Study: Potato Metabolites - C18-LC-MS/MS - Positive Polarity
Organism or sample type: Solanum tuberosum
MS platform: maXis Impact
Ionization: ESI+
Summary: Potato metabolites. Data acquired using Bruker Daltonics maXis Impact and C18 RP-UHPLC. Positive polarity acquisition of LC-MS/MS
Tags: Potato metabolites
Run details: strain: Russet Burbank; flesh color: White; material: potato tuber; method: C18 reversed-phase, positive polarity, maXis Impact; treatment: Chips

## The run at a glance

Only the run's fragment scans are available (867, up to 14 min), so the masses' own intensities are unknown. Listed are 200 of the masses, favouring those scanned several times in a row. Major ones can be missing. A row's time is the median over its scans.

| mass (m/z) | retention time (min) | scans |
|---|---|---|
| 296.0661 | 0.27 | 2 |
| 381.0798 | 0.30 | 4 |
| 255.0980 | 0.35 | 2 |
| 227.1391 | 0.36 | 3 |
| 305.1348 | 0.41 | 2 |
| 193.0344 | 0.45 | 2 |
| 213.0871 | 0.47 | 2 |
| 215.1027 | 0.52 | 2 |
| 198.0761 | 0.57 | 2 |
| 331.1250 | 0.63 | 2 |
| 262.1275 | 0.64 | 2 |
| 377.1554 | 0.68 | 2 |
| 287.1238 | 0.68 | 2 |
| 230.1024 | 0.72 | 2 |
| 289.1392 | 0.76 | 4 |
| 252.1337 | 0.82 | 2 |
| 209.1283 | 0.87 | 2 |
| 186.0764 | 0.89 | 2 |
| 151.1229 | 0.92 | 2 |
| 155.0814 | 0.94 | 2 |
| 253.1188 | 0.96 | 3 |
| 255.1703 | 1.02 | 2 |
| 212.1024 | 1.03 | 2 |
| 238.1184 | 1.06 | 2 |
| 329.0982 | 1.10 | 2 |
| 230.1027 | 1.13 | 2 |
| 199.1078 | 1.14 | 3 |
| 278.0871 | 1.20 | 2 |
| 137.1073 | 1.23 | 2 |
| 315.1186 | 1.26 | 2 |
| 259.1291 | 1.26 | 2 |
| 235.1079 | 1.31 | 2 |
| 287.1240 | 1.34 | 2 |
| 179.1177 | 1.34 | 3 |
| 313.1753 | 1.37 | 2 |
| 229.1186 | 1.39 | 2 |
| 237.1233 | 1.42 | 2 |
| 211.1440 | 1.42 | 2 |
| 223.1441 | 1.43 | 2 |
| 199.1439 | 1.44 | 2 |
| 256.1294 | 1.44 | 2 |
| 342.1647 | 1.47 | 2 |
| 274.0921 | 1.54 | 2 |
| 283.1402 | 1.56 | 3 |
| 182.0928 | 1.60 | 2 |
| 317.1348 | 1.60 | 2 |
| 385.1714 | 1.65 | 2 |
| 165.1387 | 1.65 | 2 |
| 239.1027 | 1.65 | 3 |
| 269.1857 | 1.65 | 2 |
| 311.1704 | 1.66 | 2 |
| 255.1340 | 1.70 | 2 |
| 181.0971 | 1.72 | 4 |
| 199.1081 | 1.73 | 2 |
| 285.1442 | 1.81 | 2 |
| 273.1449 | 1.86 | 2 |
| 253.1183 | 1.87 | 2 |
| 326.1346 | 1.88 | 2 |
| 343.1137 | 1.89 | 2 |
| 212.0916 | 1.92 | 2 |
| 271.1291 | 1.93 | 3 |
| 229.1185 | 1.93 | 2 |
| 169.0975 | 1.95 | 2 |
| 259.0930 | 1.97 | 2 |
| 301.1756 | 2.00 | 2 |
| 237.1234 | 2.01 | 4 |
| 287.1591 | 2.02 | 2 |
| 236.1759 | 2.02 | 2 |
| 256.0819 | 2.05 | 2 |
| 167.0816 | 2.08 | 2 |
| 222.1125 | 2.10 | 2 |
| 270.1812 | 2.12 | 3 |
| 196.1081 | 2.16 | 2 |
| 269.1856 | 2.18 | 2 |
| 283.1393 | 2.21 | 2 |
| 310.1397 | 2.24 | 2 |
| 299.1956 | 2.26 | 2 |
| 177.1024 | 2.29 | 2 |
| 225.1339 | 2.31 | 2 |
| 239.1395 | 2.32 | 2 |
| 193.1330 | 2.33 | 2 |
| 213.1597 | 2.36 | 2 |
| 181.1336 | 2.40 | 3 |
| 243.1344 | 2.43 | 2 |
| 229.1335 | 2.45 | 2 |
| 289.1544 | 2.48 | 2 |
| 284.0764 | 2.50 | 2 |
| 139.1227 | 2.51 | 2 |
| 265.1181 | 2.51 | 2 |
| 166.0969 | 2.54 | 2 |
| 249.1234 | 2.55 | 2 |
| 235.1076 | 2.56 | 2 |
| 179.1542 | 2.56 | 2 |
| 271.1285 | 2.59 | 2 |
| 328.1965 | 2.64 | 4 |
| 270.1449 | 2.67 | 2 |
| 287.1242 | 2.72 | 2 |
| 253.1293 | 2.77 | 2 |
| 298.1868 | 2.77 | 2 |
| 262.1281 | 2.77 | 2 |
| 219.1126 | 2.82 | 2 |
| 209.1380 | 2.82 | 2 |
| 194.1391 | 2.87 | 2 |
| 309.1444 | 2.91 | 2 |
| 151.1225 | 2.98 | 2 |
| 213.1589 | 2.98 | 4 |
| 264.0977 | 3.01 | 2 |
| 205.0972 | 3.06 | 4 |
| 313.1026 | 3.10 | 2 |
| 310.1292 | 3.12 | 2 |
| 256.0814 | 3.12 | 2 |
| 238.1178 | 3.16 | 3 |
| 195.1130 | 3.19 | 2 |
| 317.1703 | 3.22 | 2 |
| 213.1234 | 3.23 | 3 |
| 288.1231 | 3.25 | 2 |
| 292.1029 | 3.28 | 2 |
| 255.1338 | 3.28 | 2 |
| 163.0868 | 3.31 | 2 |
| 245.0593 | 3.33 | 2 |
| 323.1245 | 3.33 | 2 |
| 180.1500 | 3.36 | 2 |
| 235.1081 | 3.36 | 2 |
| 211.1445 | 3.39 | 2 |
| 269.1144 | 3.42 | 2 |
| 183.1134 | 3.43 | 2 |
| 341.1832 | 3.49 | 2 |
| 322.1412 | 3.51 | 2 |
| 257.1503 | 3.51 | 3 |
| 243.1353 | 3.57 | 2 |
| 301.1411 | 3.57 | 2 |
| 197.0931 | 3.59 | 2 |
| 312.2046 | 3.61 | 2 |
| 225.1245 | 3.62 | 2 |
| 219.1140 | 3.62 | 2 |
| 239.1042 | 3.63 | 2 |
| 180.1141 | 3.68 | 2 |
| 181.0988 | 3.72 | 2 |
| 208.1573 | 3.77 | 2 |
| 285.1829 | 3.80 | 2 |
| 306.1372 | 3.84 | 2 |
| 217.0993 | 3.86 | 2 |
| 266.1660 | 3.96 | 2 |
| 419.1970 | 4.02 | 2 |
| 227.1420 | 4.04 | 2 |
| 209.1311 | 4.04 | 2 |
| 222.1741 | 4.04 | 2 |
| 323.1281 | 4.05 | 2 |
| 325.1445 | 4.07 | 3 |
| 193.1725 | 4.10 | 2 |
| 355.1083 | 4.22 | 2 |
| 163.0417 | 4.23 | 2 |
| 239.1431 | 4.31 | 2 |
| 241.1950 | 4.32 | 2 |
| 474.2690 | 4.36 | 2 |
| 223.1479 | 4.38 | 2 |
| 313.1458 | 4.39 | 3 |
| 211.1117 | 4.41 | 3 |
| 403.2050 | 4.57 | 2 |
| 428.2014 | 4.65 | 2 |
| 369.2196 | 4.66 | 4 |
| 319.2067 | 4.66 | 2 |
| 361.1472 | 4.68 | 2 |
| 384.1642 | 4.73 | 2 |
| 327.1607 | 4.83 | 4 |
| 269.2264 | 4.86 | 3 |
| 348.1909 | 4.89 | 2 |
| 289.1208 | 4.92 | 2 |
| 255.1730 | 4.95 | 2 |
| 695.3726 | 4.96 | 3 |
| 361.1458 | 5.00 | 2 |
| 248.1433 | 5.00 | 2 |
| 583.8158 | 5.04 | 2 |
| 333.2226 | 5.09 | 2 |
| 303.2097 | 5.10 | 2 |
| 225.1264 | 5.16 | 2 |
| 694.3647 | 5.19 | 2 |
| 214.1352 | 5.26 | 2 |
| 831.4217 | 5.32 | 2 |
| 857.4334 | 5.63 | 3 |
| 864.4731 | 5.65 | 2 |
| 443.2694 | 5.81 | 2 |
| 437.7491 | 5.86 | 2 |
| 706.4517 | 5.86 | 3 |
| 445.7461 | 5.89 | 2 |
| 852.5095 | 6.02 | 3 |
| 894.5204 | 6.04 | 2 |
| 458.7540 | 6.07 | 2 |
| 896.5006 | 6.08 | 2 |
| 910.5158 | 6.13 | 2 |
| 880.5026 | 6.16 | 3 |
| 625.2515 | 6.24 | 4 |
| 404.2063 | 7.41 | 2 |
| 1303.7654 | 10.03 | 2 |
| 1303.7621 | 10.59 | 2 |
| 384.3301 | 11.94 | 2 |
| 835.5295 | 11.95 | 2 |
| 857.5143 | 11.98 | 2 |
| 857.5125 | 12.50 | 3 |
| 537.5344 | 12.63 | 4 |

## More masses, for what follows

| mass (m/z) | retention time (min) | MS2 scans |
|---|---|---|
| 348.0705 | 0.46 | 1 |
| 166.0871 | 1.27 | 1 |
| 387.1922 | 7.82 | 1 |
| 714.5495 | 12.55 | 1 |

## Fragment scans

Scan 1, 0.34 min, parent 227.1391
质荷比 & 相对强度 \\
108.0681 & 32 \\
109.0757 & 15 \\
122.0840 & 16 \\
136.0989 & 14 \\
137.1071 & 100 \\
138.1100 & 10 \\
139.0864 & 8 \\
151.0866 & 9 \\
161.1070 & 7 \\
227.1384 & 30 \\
Ion C11H19N2O3+, likely [M+H]+ of C11H18N2O3; structure open.
Fragment ions: 108.0681 = C6H8N2+•; 109.0757 = C6H9N2+; 122.0840 = C7H10N2+•; 136.0989 = C8H12N2+•; 137.1071 = C8H13N2+ (C3H6O3 lost); 139.0864 = C7H11N2O+ (C4H8O2 lost); 151.0866 = C8H11N2O+ (C3H8O2 lost); 161.1070 = C10H13N2+; 227.1384 = C11H19N2O3+ precursor

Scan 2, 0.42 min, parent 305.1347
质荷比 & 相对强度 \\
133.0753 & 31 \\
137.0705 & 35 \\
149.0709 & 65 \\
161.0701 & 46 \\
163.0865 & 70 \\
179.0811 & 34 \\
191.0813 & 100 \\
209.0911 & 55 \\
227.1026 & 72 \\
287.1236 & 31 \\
Level 3: C12H20N2O7 | [M+H]+ | Deoxyfructosazine or isomer | OCC(O)C(O)Cc1cnc(C(O)C(O)C(O)CO)cn1. Compound class: Organoheterocyclic compounds > Diazines.
Fragment ions: 133.0753 = C8H9N2+; 137.0705 = C7H9N2O+; 149.0709 = C8H9N2O+; 161.0701 = C9H9N2O+; 163.0865 = C9H11N2O+; 179.0811 = C9H11N2O2+; 191.0813 = C10H11N2O2+; 209.0911 = C10H13N2O3+; 227.1026 = C10H15N2O4+ (C2H6O3 lost); 287.1236 = C12H19N2O6+ (H2O lost)

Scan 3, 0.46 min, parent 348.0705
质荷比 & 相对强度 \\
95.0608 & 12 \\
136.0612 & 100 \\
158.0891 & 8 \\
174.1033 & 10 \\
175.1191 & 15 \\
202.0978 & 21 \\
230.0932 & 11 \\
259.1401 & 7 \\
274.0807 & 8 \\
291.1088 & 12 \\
[M+H]+ of C10H14N5O7P: adenosine 5'-monophosphate, Nc1ncnc2c1ncn2C1OC(COP(=O)(O)O)C(O)C1O, or an isomer much like it.
Fragment ions: 174.1033 = C10H12N3+
Candidates for C10H14N5O7P [M+H]+, with the chance of each: 0.45 adenosine 5'-monophosphate, Nc1ncnc2c1ncn2C1OC(COP(=O)(O)O)C(O)C1O; 0.11 3'-AMP, Nc1ncnc2c1ncn2C1OC(CO)C(OP(=O)(O)O)C1O; 0.10 2'-Adenylic acid, Nc1ncnc2c1ncn2C1OC(CO)C(O)C1OP(=O)(O)O; 0.06 Nc1ncnc2c1ncn2C1(O)OCC(OCP(=O)(O)O)C1O; 0.05 7-(5-O-phosphono-ribofuranosyl)-7H-purin-2-amine, N=c1nc2ncn(C3OC(COP(=O)(O)O)C(O)C3O)c2c[nH]1; 0.23 none of these

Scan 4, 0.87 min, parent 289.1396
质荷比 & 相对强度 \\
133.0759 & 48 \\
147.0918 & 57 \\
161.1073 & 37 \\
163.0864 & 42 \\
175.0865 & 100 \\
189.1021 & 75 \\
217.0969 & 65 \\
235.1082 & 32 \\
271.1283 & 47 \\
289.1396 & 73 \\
Ion C12H21N2O6+, likely [M+H]+ of C12H20N2O6; structure open. Class: Diazines.
Fragment ions: 133.0759 = C8H9N2+; 161.1073 = C10H13N2+; 163.0864 = C9H11N2O+; 175.0865 = C10H11N2O+; 189.1021 = C11H13N2O+; 217.0969 = C12H13N2O2+; 235.1082 = C12H15N2O3+ (3 H2O lost); 271.1283 = C12H19N2O5+ (H2O lost); 289.1396 = C12H21N2O6+ precursor
Candidates for C12H20N2O6 [M+H]+, with the chance of each: 0.09 4-[6-(2,3,4-trihydroxybutyl)pyrazin-2-yl]butane-1,2,3-triol, OCC(O)C(O)Cc1cncc(CC(O)C(O)CO)n1; 0.06 4-[5-(2,3,4-trihydroxybutyl)pyrazin-2-yl]butane-1,2,3-triol, OCC(O)C(O)Cc1cnc(CC(O)C(O)CO)cn1 (in silico); 0.85 none of these

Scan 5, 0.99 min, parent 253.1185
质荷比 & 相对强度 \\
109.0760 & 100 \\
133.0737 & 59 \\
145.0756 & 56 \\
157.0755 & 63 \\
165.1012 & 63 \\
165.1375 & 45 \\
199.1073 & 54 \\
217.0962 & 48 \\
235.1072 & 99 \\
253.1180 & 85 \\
Ion C12H17N2O4+, likely [M+H]+ of C12H16N2O4; structure open.
Fragment ions: 109.0760 = C6H9N2+; 145.0756 = C9H9N2+; 157.0755 = C10H9N2+; 165.1012 = C9H13N2O+ (C3H4O3 lost); 165.1375 = C10H17N2+ (C2O4 lost); 199.1073 = C9H15N2O3+ (C3H2O lost); 217.0962 = C12H13N2O2+ (2 H2O lost); 235.1072 = C12H15N2O3+ (H2O lost); 253.1180 = C12H17N2O4+ precursor
Candidates for C12H16N2O4 [M+H]+, with the chance of each: 0.10 3-ethyl-2,5-pyrazinedipropanoic acid, CCc1nc(CCC(=O)O)cnc1CCC(=O)O; 0.05 OCC1Cc2nc3c(nc2CO1)C(CO)OCC3; 0.04 OCC1OCCc2nc3c(nc21)CCOC3CO; 0.81 none of these

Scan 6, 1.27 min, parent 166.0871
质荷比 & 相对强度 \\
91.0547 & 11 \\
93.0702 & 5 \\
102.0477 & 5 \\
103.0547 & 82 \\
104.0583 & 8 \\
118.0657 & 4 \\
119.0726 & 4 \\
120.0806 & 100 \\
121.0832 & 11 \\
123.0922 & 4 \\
Level 2: Phenylalanine | C9H11NO2 | [M+H]+ | NC(Cc1ccccc1)C(=O)O. Belongs to Carboxylic acids and derivatives.
Fragment ions: 91.0547 = C7H7+ benzyl/tropylium; 93.0702 = C7H9+ (piece *Cc1ccccc1); 103.0547 = C8H7+ (CH5NO2 lost); 120.0806 = C8H10N+ phenylalanine immonium

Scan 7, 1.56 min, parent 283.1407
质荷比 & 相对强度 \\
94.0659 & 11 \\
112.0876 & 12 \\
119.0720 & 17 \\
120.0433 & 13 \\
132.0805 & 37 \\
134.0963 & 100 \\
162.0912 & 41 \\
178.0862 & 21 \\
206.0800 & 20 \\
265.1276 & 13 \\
Ion C12H19N4O4+, likely [M+H]+ of C12H18N4O4; structure open. Class: Carboxylic acids and derivatives.
Fragment ions: 94.0659 = C6H8N+; 112.0876 = C5H10N3+; 119.0720 = C8H9N+•; 132.0805 = C9H10N+; 134.0963 = C9H12N+; 162.0912 = C10H12NO+; 178.0862 = C10H12NO2+; 206.0800 = C11H12NO3+ (CH7N3O lost); 265.1276 = C12H17N4O3+ (H2O lost)

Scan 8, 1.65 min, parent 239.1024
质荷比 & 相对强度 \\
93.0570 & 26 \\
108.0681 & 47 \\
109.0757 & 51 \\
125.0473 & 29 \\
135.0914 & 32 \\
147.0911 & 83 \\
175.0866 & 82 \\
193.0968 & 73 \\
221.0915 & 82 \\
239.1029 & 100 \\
Ion C11H15N2O4+, likely [M+H]+ of C11H14N2O4; structure open. Class: Carboxylic acids and derivatives.
Fragment ions: 93.0570 = C6H7N+•; 108.0681 = C6H8N2+•; 109.0757 = C6H9N2+; 125.0473 = C6H7NO2+•; 175.0866 = C10H11N2O+ (CH2O2 + H2O lost); 193.0968 = C10H13N2O2+ (CH2O2 lost); 221.0915 = C11H13N2O3+ (H2O lost); 239.1029 = C11H15N2O4+ precursor

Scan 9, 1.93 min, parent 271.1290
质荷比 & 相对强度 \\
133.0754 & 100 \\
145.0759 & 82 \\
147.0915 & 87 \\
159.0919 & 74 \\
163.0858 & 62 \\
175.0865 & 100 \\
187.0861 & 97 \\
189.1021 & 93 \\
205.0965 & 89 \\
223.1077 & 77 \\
Ion C12H19N2O5+, likely [M+H]+ of C12H18N2O5; structure open.
Fragment ions: 133.0754 = C8H9N2+; 145.0759 = C9H9N2+; 159.0919 = C10H11N2+; 163.0858 = C9H11N2O+; 175.0865 = C10H11N2O+; 187.0861 = C11H11N2O+; 189.1021 = C11H13N2O+; 205.0965 = C11H13N2O2+; 223.1077 = C11H15N2O3+ (CH4O2 lost)
Candidates, with the chance of each: 0.43 OCC(O)C=Cc1cnc(CC(O)C(O)CO)cn1 as [M+H]+; 0.06 4-[6-(2,3,4-trihydroxybutyl)pyrazin-2-yl]butane-1,2,3-triol, OCC(O)C(O)Cc1cncc(CC(O)C(O)CO)n1 as [M+H-H2O]+; 0.51 none of these

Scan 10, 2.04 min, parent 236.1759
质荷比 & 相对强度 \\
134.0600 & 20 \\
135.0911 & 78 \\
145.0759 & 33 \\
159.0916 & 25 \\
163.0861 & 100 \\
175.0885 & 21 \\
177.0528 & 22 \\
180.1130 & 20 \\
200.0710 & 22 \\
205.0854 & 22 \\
[M+H]+ of C13H21N3O; a weak lead is Procainamide, CCN(CC)CCNC(=O)c1ccc(N)cc1 or something close to it.

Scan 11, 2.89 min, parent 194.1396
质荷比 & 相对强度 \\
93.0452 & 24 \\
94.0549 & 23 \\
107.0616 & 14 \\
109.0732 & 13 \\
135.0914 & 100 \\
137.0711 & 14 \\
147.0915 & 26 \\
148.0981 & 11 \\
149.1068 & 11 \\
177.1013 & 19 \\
[M+H]+ of C9H15N5; best candidate, uncertain: Alvameline, CCn1nnc(C2=CCCN(C)C2)n1.

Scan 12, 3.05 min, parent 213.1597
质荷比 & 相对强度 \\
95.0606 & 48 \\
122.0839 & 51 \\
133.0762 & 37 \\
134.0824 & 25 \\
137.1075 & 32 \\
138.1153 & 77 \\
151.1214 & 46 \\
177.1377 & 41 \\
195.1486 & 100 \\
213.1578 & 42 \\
Ion C11H21N2O2+, likely [M+H]+ of C11H20N2O2; structure open.
Fragment ions: 95.0606 = C5H7N2+; 122.0839 = C7H10N2+•; 133.0762 = C8H9N2+; 137.1075 = C8H13N2+ (C3H8O2 lost); 177.1377 = C11H17N2+ (2 H2O lost); 195.1486 = C11H19N2O+ (H2O lost); 213.1578 = C11H21N2O2+ precursor

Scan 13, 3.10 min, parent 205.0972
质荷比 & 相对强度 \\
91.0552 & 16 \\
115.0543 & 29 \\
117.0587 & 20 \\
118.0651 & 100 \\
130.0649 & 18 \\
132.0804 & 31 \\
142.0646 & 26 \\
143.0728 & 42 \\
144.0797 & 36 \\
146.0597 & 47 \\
Putatively Tryptophan (C11H12N2O2, [M+H]+): NC(Cc1c[nH]c2ccccc12)C(=O)O. Compound class: Indoles and derivatives.
Fragment ions: 91.0552 = C7H7+; 115.0543 = C9H7+ (C2H6N2O2 lost); 118.0651 = C8H8N+ (piece *c1c[nH]c2ccccc12); 130.0649 = C9H8N+ indolylmethyl (quinolinium); 132.0804 = C9H10N+ (piece *Cc1c[nH]c2ccccc12); 142.0646 = C10H8N+ (CH5NO2 lost); 143.0728 = C10H9N+•; 144.0797 = C10H10N+ (CH3NO2 lost); 146.0597 = C9H8NO+ (C2H5NO lost)

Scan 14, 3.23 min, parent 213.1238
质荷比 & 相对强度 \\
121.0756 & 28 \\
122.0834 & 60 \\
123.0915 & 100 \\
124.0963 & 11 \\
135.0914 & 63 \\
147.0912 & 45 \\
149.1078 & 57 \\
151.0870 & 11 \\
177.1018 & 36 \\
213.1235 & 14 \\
Ion C10H17N2O3+, likely [M+H]+ of C10H16N2O3; structure open. Class: Diazines.
Fragment ions: 121.0756 = C7H9N2+ (C3H8O3 lost); 122.0834 = C7H10N2+•; 123.0915 = C7H11N2+ (C3H6O3 lost); 149.1078 = C9H13N2+ (CH2O2 + H2O lost); 151.0870 = C8H11N2O+ (C2H6O2 lost); 177.1018 = C10H13N2O+ (2 H2O lost); 213.1235 = C10H17N2O3+ precursor
Candidates for C10H16N2O3 [M+H]+, with the chance of each: 0.13 4-(5,6-dimethylpyrazin-2-yl)butane-1,2,3-triol, Cc1ncc(CC(O)C(O)CO)nc1C; 0.06 Cc1cnc(C)c(CC(O)C(O)CO)n1 (in silico); 0.03 Cc1cnc(CC(O)C(O)CO)c(C)n1 (in silico); 0.78 none of these

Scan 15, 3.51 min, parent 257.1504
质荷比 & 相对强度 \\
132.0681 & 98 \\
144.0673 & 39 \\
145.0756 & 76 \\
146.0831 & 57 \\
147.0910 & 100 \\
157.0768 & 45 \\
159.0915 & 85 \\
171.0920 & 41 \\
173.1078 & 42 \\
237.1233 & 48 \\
Ion C12H21N2O4+, likely [M+H]+ of C12H20N2O4; structure open.
Fragment ions: 132.0681 = C8H8N2+•; 144.0673 = C9H8N2+•; 145.0756 = C9H9N2+; 146.0831 = C9H10N2+•; 157.0768 = C10H9N2+; 159.0915 = C10H11N2+; 171.0920 = C11H11N2+; 173.1078 = C11H13N2+

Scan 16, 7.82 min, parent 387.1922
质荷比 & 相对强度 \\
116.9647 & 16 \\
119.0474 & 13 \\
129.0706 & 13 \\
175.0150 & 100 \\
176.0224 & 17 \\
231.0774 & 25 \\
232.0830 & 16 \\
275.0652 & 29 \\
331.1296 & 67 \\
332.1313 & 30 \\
[M+H]+ of C21H26N2O5; a weak lead is C#CCCCCC(=O)NC(=O)CC(NC(=O)CCc1ccc(C)cc1)C(=O)O or something close to it.
Fragment ions: 129.0706 = C10H9+; 231.0774 = C12H11N2O3+; 232.0830 = C12H12N2O3+•; 275.0652 = C13H11N2O5+; 331.1296 = C17H19N2O5+ (C4H8 lost)
Candidates for C21H26N2O5 [M+H]+, with the chance of each: 0.42 C#CCCCCC(=O)NC(=O)CC(NC(=O)CCc1ccc(C)cc1)C(=O)O; 0.58 none of these

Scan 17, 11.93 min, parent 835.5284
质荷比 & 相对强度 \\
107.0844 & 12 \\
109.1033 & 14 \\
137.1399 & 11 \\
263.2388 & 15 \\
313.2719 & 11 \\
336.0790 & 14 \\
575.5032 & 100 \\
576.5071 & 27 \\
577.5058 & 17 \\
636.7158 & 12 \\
Probably PI 34:2, C43H79O13P, as [M+H]+.
Fragment ions: 107.0844 = C8H11+; 263.2388 = C18H31O+; 313.2719 = C19H37O3+; 575.5032 = C37H67O4+

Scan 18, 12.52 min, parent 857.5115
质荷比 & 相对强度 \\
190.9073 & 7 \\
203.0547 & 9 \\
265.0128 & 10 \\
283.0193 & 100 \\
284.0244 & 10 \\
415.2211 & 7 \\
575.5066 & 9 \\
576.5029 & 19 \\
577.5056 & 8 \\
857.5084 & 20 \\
Ion C43H79NaO13P+, likely [M+Na]+ of C43H79O13P; structure open. Class: Glycerophospholipids.
Fragment ions: 203.0547 = C8H11O6+; 575.5066 = C37H67O4+; 857.5084 = C43H79NaO13P+ precursor

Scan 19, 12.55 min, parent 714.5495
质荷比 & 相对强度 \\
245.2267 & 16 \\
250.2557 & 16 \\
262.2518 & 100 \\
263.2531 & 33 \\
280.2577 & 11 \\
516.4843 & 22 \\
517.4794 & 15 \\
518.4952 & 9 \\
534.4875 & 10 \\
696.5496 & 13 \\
Tentatively the lipid HexCer 34:2;O3 (C40H75NO9, [M+H]+). This scan alone may not settle the call.
Fragment ions: 245.2267 = C18H29+; 262.2518 = C18H32N+; 518.4952 = C34H64NO2+; 534.4875 = C34H64NO3+

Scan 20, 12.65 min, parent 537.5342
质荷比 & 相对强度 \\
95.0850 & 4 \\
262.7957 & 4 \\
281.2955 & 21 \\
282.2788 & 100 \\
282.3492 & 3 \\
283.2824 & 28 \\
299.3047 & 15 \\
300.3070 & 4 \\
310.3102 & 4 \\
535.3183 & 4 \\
Ion C34H69N2O2+, likely [M+H]+ of C34H68N2O2; structure open. This scan alone may not settle the call.
Fragment ions: 95.0850 = C7H11+; 281.2955 = C18H37N2+; 282.2788 = C18H36NO+; 299.3047 = C18H39N2O+
Candidates for C34H68N2O2 [M+H]+, with the chance of each: 0.37 N-[2-(hexadecanoylamino)ethyl]hexadecanamide, CCCCCCCCCCCCCCCC(=O)NCCNC(=O)CCCCCCCCCCCCCCC; 0.05 2-hexyl-N-[2-(2-hexyldecanoylamino)ethyl]decanamide, CCCCCCCCC(CCCCCC)C(=O)NCCNC(=O)C(CCCCCC)CCCCCCCC; 0.58 none of these

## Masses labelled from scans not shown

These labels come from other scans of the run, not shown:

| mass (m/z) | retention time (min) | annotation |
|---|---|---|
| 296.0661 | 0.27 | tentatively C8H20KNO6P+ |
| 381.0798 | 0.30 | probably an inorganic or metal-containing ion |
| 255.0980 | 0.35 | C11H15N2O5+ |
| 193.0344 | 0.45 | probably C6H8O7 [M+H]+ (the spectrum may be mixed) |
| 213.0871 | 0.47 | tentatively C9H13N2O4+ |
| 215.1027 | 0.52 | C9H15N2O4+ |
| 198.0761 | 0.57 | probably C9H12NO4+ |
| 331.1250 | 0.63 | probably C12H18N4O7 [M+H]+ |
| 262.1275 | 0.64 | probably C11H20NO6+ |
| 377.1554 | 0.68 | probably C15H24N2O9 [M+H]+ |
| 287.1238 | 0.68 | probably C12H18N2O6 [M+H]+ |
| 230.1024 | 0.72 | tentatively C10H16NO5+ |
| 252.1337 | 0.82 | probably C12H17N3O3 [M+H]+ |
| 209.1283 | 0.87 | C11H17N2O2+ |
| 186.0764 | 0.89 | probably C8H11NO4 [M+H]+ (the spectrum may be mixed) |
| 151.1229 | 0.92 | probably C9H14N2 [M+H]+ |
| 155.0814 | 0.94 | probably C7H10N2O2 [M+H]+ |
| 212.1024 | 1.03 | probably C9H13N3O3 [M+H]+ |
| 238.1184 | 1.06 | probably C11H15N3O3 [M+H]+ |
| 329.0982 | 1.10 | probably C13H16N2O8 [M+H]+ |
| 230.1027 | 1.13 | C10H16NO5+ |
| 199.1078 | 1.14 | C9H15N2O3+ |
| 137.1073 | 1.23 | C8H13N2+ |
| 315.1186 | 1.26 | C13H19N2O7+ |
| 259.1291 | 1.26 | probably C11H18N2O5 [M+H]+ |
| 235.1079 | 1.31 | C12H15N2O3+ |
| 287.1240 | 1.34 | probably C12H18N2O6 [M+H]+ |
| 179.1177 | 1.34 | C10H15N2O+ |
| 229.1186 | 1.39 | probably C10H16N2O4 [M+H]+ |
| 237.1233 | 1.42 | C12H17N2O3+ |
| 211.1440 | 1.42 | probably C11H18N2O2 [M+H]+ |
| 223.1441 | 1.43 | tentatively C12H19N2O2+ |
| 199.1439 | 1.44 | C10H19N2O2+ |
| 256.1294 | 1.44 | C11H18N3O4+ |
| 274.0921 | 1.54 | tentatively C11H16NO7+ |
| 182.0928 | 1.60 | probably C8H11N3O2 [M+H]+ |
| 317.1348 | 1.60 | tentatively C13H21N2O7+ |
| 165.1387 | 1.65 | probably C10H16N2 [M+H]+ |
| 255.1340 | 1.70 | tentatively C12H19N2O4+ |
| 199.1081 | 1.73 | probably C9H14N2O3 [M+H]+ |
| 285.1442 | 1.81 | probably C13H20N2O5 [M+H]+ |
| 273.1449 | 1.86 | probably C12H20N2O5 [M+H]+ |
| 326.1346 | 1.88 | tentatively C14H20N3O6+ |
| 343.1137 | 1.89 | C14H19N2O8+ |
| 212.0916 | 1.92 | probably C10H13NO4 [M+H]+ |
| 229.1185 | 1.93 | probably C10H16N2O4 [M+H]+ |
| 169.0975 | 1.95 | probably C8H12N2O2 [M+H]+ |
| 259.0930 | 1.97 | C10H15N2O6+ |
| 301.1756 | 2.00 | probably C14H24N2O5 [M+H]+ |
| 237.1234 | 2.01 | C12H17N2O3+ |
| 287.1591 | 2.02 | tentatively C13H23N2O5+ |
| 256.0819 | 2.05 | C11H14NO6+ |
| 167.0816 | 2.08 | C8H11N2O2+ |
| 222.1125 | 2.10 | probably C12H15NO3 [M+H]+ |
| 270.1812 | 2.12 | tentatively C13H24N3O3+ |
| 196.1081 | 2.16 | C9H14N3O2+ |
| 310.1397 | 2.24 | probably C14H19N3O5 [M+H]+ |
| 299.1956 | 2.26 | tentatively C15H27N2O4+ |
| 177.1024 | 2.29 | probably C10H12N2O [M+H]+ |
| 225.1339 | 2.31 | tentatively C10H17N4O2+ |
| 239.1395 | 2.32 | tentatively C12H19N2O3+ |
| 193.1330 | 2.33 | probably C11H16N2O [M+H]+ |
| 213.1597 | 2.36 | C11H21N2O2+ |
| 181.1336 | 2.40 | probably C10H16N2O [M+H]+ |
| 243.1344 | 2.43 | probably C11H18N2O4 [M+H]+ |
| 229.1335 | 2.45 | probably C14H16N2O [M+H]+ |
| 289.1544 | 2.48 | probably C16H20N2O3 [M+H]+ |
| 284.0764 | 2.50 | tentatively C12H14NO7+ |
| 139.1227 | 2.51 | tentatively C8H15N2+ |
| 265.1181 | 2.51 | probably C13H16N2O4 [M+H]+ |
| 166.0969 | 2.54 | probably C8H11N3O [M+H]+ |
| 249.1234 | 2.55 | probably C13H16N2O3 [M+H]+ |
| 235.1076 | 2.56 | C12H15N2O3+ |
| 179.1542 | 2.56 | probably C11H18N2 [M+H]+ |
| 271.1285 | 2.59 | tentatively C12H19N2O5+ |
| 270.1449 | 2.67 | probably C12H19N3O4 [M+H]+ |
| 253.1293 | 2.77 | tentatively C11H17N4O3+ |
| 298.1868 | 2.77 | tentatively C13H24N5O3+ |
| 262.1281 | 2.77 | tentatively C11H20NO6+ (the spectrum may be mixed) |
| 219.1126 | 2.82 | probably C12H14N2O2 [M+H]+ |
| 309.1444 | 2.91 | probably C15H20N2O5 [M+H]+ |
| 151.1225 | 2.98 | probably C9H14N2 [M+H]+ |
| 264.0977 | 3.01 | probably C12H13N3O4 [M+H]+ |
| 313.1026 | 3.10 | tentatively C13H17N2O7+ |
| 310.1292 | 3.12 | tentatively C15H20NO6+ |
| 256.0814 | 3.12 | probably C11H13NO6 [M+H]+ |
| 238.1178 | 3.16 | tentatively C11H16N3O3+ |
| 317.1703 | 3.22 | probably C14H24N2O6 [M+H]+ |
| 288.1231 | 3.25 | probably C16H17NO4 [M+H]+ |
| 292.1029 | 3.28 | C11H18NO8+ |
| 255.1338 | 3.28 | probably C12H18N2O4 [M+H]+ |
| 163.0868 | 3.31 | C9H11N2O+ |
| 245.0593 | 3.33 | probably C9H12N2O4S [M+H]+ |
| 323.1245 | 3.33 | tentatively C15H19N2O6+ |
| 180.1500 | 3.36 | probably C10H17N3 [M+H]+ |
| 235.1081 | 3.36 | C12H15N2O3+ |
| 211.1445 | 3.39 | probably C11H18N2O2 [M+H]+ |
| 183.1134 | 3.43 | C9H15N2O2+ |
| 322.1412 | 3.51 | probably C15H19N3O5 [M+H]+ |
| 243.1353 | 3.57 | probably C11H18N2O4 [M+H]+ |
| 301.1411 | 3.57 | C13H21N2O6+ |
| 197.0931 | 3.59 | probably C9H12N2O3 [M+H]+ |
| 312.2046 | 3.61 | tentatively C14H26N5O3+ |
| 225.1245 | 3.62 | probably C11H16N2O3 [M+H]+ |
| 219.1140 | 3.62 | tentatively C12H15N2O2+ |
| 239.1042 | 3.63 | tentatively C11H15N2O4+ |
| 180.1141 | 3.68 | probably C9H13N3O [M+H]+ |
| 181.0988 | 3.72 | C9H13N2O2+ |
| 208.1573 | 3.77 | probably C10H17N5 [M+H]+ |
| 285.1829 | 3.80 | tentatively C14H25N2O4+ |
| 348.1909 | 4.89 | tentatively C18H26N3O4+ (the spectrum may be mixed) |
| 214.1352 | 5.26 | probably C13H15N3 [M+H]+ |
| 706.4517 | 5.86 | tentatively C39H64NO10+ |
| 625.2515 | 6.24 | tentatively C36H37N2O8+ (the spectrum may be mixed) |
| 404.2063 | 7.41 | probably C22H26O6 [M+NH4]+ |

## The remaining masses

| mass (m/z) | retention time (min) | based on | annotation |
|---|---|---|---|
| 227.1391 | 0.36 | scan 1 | probably C11H18N2O3 [M+H]+ |
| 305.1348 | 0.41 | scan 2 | tentatively Deoxyfructosazine or an isomer, C12H20N2O7 [M+H]+ |
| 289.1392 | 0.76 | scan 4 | probably C12H20N2O6 [M+H]+ |
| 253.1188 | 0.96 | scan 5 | probably C12H16N2O4 [M+H]+ |
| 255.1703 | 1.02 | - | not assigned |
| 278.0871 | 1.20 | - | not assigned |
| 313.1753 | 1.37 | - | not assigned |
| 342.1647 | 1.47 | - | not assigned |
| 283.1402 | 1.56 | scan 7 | probably C12H18N4O4 [M+H]+ |
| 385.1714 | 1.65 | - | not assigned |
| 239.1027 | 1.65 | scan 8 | probably C11H14N2O4 [M+H]+ |
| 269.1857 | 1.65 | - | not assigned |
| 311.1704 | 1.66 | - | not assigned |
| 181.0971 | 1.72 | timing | probably [M+H-H2O]+ of the molecule that gives 199.1081 (C9H14N2O3) |
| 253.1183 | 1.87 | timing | probably [M+H-H2O]+ of the molecule that gives 271.1291 (C12H18N2O5) |
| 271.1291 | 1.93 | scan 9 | probably C12H18N2O5 [M+H]+ |
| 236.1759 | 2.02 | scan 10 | tentatively Procainamide or an isomer, C13H21N3O [M+H]+ |
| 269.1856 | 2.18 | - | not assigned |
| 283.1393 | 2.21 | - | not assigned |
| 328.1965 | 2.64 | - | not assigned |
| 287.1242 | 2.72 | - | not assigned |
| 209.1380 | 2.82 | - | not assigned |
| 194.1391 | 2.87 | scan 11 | tentatively Alvameline, C9H15N5 [M+H]+ |
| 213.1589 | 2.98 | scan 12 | probably C11H20N2O2 [M+H]+ |
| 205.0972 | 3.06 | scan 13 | putatively Tryptophan, C11H12N2O2 [M+H]+ |
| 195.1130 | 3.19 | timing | probably [M+H-H2O]+ of the molecule that gives 213.1234 (C10H16N2O3) |
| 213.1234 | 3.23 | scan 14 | probably C10H16N2O3 [M+H]+ |
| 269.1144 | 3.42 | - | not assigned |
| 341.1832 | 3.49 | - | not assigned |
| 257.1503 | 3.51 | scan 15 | probably C12H20N2O4 [M+H]+ |
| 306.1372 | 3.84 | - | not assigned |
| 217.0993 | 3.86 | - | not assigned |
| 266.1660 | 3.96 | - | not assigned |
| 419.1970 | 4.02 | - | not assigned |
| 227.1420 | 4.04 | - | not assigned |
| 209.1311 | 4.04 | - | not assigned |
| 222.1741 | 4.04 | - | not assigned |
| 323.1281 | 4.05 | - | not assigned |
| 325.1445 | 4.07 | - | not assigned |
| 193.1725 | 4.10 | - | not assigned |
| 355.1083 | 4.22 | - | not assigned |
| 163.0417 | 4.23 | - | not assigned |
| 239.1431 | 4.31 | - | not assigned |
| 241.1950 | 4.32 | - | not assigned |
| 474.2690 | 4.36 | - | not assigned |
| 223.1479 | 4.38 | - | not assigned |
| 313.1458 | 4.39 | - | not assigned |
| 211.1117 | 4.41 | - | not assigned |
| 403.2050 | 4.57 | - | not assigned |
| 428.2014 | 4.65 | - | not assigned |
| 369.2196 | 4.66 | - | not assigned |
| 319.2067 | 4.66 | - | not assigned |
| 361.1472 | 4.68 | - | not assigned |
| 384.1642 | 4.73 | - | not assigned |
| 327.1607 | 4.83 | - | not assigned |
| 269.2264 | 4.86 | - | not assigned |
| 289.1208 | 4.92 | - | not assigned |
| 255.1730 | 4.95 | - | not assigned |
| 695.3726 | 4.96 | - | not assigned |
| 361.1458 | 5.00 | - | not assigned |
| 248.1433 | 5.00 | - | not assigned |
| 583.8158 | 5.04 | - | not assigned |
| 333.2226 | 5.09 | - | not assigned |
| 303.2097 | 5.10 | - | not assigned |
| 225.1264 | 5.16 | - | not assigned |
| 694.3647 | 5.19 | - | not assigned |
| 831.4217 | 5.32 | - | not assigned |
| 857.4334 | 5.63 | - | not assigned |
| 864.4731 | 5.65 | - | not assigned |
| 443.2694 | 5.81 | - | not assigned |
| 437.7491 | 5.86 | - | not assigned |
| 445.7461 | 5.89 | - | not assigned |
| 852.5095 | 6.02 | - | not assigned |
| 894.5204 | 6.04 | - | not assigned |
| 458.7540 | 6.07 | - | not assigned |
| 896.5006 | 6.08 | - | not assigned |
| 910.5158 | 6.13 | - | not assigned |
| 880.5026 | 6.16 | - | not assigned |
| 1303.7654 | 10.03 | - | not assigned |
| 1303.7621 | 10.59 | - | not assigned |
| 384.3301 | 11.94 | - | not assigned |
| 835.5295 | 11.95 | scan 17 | likely PI 34:2, C43H79O13P [M+H]+ |
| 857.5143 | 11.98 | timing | probably [M+Na]+ of the molecule that gives 835.5295 (likely PI 34:2) |
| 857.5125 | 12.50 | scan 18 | probably C43H79O13P [M+Na]+ |
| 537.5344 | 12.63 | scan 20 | probably C34H68N2O2 [M+H]+ |
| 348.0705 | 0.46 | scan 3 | adenosine 5'-monophosphate or an isomer, C10H14N5O7P [M+H]+ |
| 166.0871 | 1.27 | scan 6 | putatively Phenylalanine, C9H11NO2 [M+H]+ |
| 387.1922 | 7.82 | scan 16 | tentatively C#CCCCCC(=O)NC(=O)CC(NC(=O)CCc1ccc(C)cc1)C(=O)O or an isomer, C21H26N2O5 [M+H]+ |
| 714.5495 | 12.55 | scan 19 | tentatively HexCer 34:2;O3, C40H75NO9 [M+H]+ |

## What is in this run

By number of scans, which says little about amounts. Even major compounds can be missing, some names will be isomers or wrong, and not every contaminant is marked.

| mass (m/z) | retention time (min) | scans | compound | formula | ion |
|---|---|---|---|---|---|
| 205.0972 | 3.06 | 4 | putatively Tryptophan | C11H12N2O2 | [M+H]+ |
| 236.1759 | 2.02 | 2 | tentatively Procainamide or an isomer | C13H21N3O | [M+H]+ |
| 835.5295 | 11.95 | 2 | likely PI 34:2 | C43H79O13P | [M+H]+ |
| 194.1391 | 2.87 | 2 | tentatively Alvameline | C9H15N5 | [M+H]+ |
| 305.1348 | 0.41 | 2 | tentatively Deoxyfructosazine or an isomer | C12H20N2O7 | [M+H]+ |
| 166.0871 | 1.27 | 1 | putatively Phenylalanine | C9H11NO2 | [M+H]+ |
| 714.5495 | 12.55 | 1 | tentatively HexCer 34:2;O3 | C40H75NO9 | [M+H]+ |
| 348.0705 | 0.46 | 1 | adenosine 5'-monophosphate or an isomer | C10H14N5O7P | [M+H]+ |
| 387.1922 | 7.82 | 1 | tentatively C#CCCCCC(=O)NC(=O)CC(NC(=O)CCc1ccc(C)cc1)C(=O)O or an isomer | C21H26N2O5 | [M+H]+ |